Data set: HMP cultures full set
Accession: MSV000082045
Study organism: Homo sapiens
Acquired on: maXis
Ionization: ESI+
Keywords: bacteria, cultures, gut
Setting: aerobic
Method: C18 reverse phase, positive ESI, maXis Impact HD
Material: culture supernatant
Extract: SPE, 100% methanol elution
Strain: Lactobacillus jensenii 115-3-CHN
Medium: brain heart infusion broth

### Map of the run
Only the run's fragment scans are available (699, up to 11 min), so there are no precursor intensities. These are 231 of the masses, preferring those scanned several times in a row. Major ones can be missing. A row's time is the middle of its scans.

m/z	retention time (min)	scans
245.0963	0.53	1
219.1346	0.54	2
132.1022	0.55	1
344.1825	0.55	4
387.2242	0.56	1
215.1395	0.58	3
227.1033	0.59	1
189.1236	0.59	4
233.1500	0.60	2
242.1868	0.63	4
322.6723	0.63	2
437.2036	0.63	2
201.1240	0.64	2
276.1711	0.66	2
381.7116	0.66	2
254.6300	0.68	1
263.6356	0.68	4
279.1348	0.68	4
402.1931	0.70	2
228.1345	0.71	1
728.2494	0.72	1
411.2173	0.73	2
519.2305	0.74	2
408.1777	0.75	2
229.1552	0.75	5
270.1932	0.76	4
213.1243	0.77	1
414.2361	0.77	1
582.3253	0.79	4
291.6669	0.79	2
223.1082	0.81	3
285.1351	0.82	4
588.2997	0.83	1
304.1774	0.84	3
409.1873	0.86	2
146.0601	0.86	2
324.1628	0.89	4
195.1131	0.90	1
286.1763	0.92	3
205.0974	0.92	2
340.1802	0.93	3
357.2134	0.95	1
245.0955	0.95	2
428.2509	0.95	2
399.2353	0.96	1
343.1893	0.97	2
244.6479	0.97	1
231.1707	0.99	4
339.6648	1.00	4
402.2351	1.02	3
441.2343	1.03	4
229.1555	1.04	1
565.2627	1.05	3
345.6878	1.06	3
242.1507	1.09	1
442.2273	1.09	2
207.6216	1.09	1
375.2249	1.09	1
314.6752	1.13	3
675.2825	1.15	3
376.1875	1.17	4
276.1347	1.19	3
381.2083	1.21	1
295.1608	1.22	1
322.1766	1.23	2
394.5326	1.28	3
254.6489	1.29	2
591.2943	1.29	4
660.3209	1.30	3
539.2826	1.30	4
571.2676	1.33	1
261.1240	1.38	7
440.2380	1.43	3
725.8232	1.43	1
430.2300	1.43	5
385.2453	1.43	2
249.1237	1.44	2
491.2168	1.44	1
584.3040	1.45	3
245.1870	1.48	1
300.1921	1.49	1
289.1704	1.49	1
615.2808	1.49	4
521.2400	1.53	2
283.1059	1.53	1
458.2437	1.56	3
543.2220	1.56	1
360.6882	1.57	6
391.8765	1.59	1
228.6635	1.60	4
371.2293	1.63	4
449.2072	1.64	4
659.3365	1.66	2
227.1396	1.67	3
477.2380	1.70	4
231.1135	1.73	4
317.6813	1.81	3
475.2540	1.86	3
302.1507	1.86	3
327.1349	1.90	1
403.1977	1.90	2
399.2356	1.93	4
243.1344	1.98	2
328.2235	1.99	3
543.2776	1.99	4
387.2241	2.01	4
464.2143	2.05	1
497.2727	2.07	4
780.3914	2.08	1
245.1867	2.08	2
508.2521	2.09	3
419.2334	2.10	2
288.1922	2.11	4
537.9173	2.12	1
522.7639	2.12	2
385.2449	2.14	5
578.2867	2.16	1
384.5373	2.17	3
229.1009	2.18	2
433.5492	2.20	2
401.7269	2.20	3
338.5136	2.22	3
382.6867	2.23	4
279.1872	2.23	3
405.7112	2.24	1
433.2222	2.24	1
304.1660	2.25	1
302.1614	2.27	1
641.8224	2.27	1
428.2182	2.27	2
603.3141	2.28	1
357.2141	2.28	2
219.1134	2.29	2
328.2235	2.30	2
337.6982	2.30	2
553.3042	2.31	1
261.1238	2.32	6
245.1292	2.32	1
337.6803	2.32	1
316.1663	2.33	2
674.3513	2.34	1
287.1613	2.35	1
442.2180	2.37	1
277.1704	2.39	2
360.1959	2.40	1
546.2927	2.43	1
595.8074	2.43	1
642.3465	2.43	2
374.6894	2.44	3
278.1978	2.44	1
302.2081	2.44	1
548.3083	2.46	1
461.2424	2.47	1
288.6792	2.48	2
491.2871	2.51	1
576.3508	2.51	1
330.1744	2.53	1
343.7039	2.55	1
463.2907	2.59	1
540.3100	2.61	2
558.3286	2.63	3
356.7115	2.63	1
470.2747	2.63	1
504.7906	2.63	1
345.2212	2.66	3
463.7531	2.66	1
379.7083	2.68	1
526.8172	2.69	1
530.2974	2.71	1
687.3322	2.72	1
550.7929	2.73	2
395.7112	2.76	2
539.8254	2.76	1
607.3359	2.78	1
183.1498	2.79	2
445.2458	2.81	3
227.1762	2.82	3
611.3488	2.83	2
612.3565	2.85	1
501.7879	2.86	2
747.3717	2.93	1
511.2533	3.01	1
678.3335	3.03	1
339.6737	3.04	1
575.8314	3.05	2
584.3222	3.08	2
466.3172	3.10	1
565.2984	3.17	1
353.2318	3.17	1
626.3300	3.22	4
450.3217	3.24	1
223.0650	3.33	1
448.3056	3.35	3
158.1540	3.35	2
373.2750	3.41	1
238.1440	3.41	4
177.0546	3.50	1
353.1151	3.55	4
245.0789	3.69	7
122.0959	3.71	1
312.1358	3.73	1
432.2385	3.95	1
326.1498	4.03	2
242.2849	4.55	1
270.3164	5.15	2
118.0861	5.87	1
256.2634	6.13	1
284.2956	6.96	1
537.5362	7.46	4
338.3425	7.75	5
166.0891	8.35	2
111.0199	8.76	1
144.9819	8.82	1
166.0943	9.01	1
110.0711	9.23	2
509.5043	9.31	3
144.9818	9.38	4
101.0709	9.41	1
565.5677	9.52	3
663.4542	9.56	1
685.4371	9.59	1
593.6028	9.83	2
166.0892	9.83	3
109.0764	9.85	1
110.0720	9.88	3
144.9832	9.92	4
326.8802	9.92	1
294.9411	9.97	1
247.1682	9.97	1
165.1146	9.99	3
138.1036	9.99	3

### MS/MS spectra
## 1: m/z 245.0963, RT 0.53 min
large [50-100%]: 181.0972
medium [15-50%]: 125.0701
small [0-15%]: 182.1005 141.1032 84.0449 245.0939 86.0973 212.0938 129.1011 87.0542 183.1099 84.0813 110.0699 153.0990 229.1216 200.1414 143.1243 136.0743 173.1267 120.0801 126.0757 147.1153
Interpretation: Tentatively Cyclo(L-Pro-OMet), C[S+]([O-])CCC1NC(=O)C2CCCN2C1=O or a related isomer (C10H16N2O3S, [M+H]+). Confidence 0.56.

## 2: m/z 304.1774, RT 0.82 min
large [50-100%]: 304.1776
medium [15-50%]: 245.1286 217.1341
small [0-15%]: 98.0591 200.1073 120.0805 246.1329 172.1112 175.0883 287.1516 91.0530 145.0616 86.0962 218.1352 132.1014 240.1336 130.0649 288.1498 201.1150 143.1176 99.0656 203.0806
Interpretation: Likely N=C(N)NCCCC1NC(=O)C(Cc2ccccc2)NC1=O or a close isomer (C15H21N5O2, [M+H]+). Confidence 0.73.

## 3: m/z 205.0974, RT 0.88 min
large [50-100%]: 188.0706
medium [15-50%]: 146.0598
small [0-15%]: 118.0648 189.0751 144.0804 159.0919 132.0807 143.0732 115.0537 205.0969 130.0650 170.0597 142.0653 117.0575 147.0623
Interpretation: Putatively Tryptophan (C11H12N2O2, [M+H]+): NC(Cc1c[nH]c2ccccc12)C(=O)O Ambiguous: O=C(O)CNCc1c[nH]c2ccccc12 fits too.

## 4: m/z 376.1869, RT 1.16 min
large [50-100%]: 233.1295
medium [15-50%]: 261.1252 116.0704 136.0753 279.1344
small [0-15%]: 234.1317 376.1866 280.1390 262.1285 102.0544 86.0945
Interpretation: Likely Pro-Tyr-Pro, O=C(NC(Cc1ccc(O)cc1)C(=O)N1CCCC1C(=O)O)C1CCCN1 or a close isomer (C19H25N3O5, [M+H]+). Confidence 0.74.

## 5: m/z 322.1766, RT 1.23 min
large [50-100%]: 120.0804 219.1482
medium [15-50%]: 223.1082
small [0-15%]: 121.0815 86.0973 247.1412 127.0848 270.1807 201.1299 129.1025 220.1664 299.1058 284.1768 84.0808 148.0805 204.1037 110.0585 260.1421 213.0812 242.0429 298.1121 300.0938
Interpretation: Likely Val-Phe-Gly, CC(C)C(N)C(=O)NC(Cc1ccccc1)C(=O)NCC(=O)O or a close isomer (C16H23N3O4, [M+H]+). Confidence 0.79.

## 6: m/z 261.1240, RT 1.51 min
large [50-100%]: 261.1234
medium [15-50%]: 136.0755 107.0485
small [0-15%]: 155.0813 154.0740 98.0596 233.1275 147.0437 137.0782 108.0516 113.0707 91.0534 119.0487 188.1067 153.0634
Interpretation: Level 2: cyclo(tyrosyl-prolyl) | C14H16N2O3 | [M+H]+ | O=C1C(Cc2ccc(O)cc2)N=C(O)C2CCCN12

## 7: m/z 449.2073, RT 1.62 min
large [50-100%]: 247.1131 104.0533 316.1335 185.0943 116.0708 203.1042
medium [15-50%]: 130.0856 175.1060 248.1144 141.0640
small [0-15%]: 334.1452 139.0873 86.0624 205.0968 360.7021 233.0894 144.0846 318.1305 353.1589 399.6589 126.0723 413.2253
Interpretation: Likely CSCCC(NC(=O)C(NC(=O)C(N)C(C)O)C(C)O)C(=O)N1CCCC1C(=O)O or a close isomer (C18H32N4O7S, [M+H]+). Confidence 0.75. Likely class: Carboxylic acids and derivatives.

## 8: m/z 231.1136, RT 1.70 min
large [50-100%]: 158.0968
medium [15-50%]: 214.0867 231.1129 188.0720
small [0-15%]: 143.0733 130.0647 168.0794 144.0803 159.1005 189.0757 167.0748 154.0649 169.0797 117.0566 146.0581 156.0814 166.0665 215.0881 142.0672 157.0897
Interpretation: [M+H]+ of Tetrahydroharman-3-carboxylic acid (C13H14N2O2); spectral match. CC1NC(C(=O)O)Cc2c1[nH]c1ccccc21

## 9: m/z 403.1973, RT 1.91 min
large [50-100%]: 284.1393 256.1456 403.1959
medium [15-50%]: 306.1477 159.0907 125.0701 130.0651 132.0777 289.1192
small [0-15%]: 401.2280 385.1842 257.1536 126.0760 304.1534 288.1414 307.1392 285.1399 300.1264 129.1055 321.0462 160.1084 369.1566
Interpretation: Tentatively CC(O)C(NC(=O)C(Cc1c[nH]c2ccccc12)NC(=O)C1CCCN1)C(=O)O or a related isomer (C20H26N4O5, [M+H]+). Confidence 0.63.

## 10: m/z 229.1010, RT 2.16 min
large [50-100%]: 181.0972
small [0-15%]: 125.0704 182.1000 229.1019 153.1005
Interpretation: Tentatively cyclo(methionylpropyl), CSCCC1NC(=O)C2CCCN2C1=O or a related isomer (C10H16N2O2S, [M+H]+). Confidence 0.60.

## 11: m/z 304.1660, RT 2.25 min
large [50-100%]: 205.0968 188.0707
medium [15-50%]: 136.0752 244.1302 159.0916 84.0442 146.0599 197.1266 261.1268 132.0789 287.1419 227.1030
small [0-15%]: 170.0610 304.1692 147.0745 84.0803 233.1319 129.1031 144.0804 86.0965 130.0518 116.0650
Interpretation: Likely Val-trp, CC(C)C(N)C(=O)NC(Cc1c[nH]c2ccccc12)C(=O)O or a close isomer (C16H21N3O3, [M+H]+). Confidence 0.77.
Structure candidates for C16H21N3O3 [M+H]+, most likely first:
- Val-trp, CC(C)C(N)C(=O)NC(Cc1c[nH]c2ccccc12)C(=O)O 0.18
- 2-(2-aminopentanoylamino)-3-(1H-indol-3-yl)propanoic acid, CCCC(N)C(=O)NC(Cc1c[nH]c2ccccc12)C(=O)O 0.09
- tryptophylvaline, CC(C)C(NC(=O)C(N)Cc1c[nH]c2ccccc12)C(=O)O 0.04
- none of these 0.69

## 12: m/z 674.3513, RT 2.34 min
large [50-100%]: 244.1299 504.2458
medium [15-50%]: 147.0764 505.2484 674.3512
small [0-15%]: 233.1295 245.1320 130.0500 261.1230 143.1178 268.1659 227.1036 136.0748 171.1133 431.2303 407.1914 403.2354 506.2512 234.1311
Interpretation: Tentatively CC(N)C(=O)NC(C(=O)N1CCCC1C(=O)NC(Cc1ccc(O)cc1)C(=O)N1CCCC1C(=O)NC(CCC(N)=O)C(=O)O)C(C)C or a related isomer (C32H47N7O9, [M+H]+). Confidence 0.51.

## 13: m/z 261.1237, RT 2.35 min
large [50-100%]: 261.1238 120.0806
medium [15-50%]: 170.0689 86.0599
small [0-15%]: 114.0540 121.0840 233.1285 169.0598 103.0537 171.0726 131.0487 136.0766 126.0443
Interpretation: Tentative: cyclo(Phe-4-Hyp) (C14H16N2O3, [M+H]+), O=C1NC(Cc2ccccc2)C(=O)N2CC(O)CC12, or a close isomer.

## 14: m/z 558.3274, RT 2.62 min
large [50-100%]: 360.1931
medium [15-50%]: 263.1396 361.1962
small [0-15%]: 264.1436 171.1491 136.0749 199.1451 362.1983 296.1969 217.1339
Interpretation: Likely CC(C)C(N)C(=O)NC(C(=O)N1CCCC1C(=O)N1CCCC1C(=O)NC(Cc1ccccc1)C(=O)O)C(C)C or a close isomer (C29H43N5O6, [M+H]+). Confidence 0.78.

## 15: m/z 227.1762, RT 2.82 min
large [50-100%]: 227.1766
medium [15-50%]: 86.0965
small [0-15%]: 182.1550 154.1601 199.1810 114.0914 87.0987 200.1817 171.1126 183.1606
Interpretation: Tentatively Cyclo(L-leucyl-leucyl), CC(C)CC1NC(=O)C(CC(C)C)NC1=O or a related isomer (C12H22N2O2, [M+H]+). Confidence 0.51.

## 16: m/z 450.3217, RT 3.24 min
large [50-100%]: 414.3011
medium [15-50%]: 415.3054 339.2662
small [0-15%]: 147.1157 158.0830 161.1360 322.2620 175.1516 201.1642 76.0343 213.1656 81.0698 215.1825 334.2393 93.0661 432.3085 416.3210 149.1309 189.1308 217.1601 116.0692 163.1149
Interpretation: Glycoursodeoxycholic acid, CC(CCC(=O)NCC(=O)O)C1CCC2C3C(O)CC4CC(O)CCC4(C)C3CCC12C or a close isomer (C26H43NO5, [M+H]+). Confidence 0.93.

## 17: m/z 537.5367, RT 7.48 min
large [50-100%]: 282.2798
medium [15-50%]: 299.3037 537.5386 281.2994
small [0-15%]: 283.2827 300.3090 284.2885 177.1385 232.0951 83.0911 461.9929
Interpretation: Tentatively N-[2-(hexadecanoylamino)ethyl]hexadecanamide, CCCCCCCCCCCCCCCC(=O)NCCNC(=O)CCCCCCCCCCCCCCC or a related isomer (C34H68N2O2, [M+H]+). Confidence 0.66.

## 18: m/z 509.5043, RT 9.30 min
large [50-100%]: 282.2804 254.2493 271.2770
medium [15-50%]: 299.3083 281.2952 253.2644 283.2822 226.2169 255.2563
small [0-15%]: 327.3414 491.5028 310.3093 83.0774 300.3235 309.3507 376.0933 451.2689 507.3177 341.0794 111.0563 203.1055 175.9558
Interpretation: Tentatively N-[2-(tetradecanoylamino)ethyl]hexadecanamide, CCCCCCCCCCCCCCCC(=O)NCCNC(=O)CCCCCCCCCCCCC or a related isomer (C32H64N2O2, [M+H]+). This scan alone may not settle the call. Confidence 0.69.

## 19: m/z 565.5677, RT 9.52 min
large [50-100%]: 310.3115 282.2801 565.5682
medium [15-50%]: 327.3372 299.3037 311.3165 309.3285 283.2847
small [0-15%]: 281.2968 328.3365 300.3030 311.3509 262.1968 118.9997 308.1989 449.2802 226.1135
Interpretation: Likely N-[2-(hexadecanoylamino)ethyl]octadecanamide, CCCCCCCCCCCCCCCCCC(=O)NCCNC(=O)CCCCCCCCCCCCCCC or a close isomer (C36H72N2O2, [M+H]+). Confidence 0.72.

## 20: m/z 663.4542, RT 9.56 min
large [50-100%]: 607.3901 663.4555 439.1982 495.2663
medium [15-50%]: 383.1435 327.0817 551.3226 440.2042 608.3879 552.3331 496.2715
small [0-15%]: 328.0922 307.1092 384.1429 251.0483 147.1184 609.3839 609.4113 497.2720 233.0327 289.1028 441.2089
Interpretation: Likely Tris(2,4-di-tert-butylphenyl)phosphate, CC(C)(C)c1ccc(OP(=O)(Oc2ccc(C(C)(C)C)cc2C(C)(C)C)Oc2ccc(C(C)(C)C)cc2C(C)(C)C)c(C(C)(C)C)c1 (C42H63O4P, [M+H]+). Confidence 0.81.
Structure candidates for C42H63O4P [M+H]+, most likely first:
- Tris(2,4-di-tert-butylphenyl)phosphate, CC(C)(C)c1ccc(OP(=O)(Oc2ccc(C(C)(C)C)cc2C(C)(C)C)Oc2ccc(C(C)(C)C)cc2C(C)(C)C)c(C(C)(C)C)c1 0.81
- none of these 0.19

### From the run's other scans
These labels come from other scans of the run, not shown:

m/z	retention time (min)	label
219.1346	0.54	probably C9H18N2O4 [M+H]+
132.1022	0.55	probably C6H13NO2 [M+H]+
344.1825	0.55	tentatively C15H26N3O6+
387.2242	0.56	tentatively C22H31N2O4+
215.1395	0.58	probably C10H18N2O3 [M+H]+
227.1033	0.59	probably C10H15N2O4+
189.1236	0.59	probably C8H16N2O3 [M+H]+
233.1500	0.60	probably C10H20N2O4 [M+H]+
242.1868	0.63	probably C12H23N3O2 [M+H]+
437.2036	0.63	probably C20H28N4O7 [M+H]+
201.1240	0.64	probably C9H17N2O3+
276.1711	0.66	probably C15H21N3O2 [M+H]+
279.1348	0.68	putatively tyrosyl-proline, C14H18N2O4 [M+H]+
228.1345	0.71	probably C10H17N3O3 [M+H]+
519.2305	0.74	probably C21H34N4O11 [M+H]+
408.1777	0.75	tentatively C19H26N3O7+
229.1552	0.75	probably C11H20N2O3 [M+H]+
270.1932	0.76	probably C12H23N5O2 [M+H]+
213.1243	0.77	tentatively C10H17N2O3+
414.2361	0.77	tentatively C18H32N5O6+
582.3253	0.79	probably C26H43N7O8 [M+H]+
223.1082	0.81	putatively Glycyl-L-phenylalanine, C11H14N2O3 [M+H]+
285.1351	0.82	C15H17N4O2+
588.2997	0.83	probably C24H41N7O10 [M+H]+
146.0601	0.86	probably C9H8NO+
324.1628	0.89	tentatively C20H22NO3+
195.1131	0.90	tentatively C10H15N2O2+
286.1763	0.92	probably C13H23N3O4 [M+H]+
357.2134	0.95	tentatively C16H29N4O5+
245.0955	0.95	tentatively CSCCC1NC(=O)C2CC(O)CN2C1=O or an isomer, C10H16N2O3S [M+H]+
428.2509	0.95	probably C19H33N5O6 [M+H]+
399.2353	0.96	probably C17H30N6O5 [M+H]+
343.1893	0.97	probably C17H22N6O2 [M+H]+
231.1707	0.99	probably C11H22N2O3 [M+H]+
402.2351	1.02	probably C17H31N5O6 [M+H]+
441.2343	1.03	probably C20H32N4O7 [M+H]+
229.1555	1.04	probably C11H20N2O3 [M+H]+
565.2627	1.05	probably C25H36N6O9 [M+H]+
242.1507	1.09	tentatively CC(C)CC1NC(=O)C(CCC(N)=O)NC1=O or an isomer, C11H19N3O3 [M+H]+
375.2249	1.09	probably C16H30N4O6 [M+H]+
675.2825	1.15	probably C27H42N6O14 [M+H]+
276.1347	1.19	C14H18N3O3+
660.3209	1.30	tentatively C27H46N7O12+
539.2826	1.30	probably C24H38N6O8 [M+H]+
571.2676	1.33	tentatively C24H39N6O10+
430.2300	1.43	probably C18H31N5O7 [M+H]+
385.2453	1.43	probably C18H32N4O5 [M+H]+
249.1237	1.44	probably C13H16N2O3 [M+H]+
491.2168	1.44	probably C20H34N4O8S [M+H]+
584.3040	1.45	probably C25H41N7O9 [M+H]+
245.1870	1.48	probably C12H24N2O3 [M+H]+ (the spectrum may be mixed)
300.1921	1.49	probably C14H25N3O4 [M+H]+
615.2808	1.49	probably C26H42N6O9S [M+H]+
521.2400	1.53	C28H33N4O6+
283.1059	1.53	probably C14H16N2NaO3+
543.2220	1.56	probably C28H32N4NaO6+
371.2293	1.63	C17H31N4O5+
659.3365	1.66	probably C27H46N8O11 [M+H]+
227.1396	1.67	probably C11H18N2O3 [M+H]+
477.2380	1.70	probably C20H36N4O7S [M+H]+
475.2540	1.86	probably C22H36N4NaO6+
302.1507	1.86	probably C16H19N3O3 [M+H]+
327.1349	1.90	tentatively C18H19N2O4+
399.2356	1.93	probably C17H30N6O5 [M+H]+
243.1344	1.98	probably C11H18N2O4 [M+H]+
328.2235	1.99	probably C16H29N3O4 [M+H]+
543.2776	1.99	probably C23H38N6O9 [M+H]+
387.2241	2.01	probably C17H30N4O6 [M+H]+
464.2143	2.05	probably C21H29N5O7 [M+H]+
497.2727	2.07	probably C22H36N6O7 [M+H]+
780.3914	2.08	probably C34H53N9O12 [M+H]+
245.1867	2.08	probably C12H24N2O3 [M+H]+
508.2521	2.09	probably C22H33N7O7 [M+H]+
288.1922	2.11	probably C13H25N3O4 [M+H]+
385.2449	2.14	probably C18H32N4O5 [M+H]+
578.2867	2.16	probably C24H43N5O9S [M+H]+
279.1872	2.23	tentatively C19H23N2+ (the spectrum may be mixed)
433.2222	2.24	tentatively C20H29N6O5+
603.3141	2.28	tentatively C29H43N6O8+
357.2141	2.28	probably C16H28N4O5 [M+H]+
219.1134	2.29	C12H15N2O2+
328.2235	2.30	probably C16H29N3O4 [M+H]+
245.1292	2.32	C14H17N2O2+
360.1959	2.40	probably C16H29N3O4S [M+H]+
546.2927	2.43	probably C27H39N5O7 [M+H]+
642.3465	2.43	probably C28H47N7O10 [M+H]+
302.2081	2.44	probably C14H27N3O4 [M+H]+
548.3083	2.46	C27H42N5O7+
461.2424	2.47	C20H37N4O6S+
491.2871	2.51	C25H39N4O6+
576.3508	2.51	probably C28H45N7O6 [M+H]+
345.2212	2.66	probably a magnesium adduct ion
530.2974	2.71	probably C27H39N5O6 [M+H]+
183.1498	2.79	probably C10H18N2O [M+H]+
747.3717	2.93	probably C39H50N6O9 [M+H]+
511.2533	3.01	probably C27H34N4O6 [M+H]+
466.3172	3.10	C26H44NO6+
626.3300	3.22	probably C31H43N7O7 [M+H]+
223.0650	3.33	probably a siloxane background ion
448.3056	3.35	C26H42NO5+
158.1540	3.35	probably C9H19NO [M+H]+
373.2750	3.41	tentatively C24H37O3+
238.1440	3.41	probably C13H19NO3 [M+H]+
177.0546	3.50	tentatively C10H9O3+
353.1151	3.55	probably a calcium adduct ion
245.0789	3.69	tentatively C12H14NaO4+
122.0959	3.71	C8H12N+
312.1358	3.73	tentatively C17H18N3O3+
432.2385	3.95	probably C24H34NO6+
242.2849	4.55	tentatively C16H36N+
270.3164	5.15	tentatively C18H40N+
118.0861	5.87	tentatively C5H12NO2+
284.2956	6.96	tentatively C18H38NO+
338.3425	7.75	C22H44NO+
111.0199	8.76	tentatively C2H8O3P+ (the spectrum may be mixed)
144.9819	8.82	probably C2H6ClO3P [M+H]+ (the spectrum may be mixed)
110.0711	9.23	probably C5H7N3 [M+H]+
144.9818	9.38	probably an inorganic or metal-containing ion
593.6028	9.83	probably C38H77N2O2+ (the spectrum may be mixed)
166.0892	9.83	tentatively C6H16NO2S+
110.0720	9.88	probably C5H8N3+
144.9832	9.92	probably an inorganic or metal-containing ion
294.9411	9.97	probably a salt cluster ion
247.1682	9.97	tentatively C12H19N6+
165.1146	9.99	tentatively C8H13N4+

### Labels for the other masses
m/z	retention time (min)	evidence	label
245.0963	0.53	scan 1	tentatively Cyclo(L-Pro-OMet) or an isomer, C10H16N2O3S [M+H]+
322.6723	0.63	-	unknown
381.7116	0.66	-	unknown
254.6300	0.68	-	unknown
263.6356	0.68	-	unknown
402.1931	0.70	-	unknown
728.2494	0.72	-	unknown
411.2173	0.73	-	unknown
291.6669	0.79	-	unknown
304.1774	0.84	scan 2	likely N=C(N)NCCCC1NC(=O)C(Cc2ccccc2)NC1=O or an isomer, C15H21N5O2 [M+H]+
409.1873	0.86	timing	probably [2M+H]+ of the molecule that gives 205.0974 (putatively Tryptophan or an isomer)
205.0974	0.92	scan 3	putatively Tryptophan or an isomer, C11H12N2O2 [M+H]+
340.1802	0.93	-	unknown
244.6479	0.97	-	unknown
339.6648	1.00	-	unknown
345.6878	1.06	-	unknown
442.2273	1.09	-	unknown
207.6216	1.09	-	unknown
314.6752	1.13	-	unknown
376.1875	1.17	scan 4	likely Pro-Tyr-Pro or an isomer, C19H25N3O5 [M+H]+
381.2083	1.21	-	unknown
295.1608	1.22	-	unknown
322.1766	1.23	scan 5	likely Val-Phe-Gly or an isomer, C16H23N3O4 [M+H]+
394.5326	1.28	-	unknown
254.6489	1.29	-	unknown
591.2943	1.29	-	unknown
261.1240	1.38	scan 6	putatively cyclo(tyrosyl-prolyl), C14H16N2O3 [M+H]+
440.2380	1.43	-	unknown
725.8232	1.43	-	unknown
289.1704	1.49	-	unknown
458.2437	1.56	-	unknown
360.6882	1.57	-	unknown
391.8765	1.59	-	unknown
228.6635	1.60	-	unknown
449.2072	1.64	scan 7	likely CSCCC(NC(=O)C(NC(=O)C(N)C(C)O)C(C)O)C(=O)N1CCCC1C(=O)O or an isomer, C18H32N4O7S [M+H]+
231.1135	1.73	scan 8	putatively Tetrahydroharman-3-carboxylic acid, C13H14N2O2 [M+H]+
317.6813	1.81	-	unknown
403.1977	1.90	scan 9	tentatively CC(O)C(NC(=O)C(Cc1c[nH]c2ccccc12)NC(=O)C1CCCN1)C(=O)O or an isomer, C20H26N4O5 [M+H]+
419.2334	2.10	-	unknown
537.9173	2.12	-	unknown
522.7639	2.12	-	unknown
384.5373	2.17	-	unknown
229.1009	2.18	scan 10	tentatively cyclo(methionylpropyl) or an isomer, C10H16N2O2S [M+H]+
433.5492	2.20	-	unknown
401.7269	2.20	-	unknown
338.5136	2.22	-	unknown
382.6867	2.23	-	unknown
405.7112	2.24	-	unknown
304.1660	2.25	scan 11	likely Val-trp or an isomer, C16H21N3O3 [M+H]+
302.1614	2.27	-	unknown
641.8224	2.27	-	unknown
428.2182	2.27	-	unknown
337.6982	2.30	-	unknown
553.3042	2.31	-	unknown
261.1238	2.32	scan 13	tentatively cyclo(Phe-4-Hyp) or an isomer, C14H16N2O3 [M+H]+
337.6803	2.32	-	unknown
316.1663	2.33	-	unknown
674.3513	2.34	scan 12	tentatively CC(N)C(=O)NC(C(=O)N1CCCC1C(=O)NC(Cc1ccc(O)cc1)C(=O)N1CCCC1C(=O)NC(CCC(N)=O)C(=O)O)C(C)C or an isomer, C32H47N7O9 [M+H]+
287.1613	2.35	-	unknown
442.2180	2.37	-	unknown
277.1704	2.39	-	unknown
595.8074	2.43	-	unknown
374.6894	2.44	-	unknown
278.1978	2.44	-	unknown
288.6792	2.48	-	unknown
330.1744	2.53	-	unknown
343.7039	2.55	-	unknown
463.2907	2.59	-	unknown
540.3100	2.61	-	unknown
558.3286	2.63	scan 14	likely CC(C)C(N)C(=O)NC(C(=O)N1CCCC1C(=O)N1CCCC1C(=O)NC(Cc1ccccc1)C(=O)O)C(C)C or an isomer, C29H43N5O6 [M+H]+
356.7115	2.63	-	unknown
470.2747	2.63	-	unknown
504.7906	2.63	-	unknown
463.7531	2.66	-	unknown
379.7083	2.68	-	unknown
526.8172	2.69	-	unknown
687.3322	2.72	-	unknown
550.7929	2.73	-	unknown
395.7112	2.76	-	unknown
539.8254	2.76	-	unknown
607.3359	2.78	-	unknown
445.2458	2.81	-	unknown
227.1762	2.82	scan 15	tentatively Cyclo(L-leucyl-leucyl) or an isomer, C12H22N2O2 [M+H]+
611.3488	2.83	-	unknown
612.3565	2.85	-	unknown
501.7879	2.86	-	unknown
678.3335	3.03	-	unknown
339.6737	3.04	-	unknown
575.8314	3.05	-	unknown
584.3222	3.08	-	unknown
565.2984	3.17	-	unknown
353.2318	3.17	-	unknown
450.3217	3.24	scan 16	Glycoursodeoxycholic acid or an isomer, C26H43NO5 [M+H]+
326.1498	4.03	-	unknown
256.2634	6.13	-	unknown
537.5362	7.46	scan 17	tentatively N-[2-(hexadecanoylamino)ethyl]hexadecanamide or an isomer, C34H68N2O2 [M+H]+, usually a lab contaminant
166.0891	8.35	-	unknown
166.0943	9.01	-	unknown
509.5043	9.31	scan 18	tentatively N-[2-(tetradecanoylamino)ethyl]hexadecanamide or an isomer, C32H64N2O2 [M+H]+, usually a lab contaminant
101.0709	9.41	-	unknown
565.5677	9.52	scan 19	likely N-[2-(hexadecanoylamino)ethyl]octadecanamide or an isomer, C36H72N2O2 [M+H]+, usually a lab contaminant
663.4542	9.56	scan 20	likely Tris(2,4-di-tert-butylphenyl)phosphate, C42H63O4P [M+H]+, usually a lab contaminant
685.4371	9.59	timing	probably [M+Na]+ of the molecule that gives 663.4542 (likely Tris(2,4-di-tert-butylphenyl)phosphate), usually a lab contaminant
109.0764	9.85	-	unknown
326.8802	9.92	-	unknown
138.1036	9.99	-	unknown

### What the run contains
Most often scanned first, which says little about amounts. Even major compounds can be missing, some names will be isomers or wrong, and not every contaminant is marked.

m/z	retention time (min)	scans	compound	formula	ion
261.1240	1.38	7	putatively cyclo(tyrosyl-prolyl)	C14H16N2O3	[M+H]+
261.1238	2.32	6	tentatively cyclo(Phe-4-Hyp) or an isomer	C14H16N2O3	[M+H]+
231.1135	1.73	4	putatively Tetrahydroharman-3-carboxylic acid	C13H14N2O2	[M+H]+
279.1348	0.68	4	putatively tyrosyl-proline	C14H18N2O4	[M+H]+
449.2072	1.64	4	likely CSCCC(NC(=O)C(NC(=O)C(N)C(C)O)C(C)O)C(=O)N1CCCC1C(=O)O or an isomer	C18H32N4O7S	[M+H]+
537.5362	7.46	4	tentatively N-[2-(hexadecanoylamino)ethyl]hexadecanamide or an isomer, usually a lab contaminant	C34H68N2O2	[M+H]+
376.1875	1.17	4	likely Pro-Tyr-Pro or an isomer	C19H25N3O5	[M+H]+
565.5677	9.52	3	likely N-[2-(hexadecanoylamino)ethyl]octadecanamide or an isomer, usually a lab contaminant	C36H72N2O2	[M+H]+
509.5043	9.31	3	tentatively N-[2-(tetradecanoylamino)ethyl]hexadecanamide or an isomer, usually a lab contaminant	C32H64N2O2	[M+H]+
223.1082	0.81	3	putatively Glycyl-L-phenylalanine	C11H14N2O3	[M+H]+
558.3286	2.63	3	likely CC(C)C(N)C(=O)NC(C(=O)N1CCCC1C(=O)N1CCCC1C(=O)NC(Cc1ccccc1)C(=O)O)C(C)C or an isomer	C29H43N5O6	[M+H]+
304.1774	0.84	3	likely N=C(N)NCCCC1NC(=O)C(Cc2ccccc2)NC1=O or an isomer	C15H21N5O2	[M+H]+
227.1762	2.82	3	tentatively Cyclo(L-leucyl-leucyl) or an isomer	C12H22N2O2	[M+H]+
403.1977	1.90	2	tentatively CC(O)C(NC(=O)C(Cc1c[nH]c2ccccc12)NC(=O)C1CCCN1)C(=O)O or an isomer	C20H26N4O5	[M+H]+
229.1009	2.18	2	tentatively cyclo(methionylpropyl) or an isomer	C10H16N2O2S	[M+H]+
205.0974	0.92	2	putatively Tryptophan or an isomer	C11H12N2O2	[M+H]+
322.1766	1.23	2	likely Val-Phe-Gly or an isomer	C16H23N3O4	[M+H]+
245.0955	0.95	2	tentatively CSCCC1NC(=O)C2CC(O)CN2C1=O or an isomer	C10H16N2O3S	[M+H]+
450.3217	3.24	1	Glycoursodeoxycholic acid or an isomer	C26H43NO5	[M+H]+
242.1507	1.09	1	tentatively CC(C)CC1NC(=O)C(CCC(N)=O)NC1=O or an isomer	C11H19N3O3	[M+H]+
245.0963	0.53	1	tentatively Cyclo(L-Pro-OMet) or an isomer	C10H16N2O3S	[M+H]+
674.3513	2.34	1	tentatively CC(N)C(=O)NC(C(=O)N1CCCC1C(=O)NC(Cc1ccc(O)cc1)C(=O)N1CCCC1C(=O)NC(CCC(N)=O)C(=O)O)C(C)C or an isomer	C32H47N7O9	[M+H]+
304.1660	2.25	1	likely Val-trp or an isomer	C16H21N3O3	[M+H]+
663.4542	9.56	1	likely Tris(2,4-di-tert-butylphenyl)phosphate, usually a lab contaminant	C42H63O4P	[M+H]+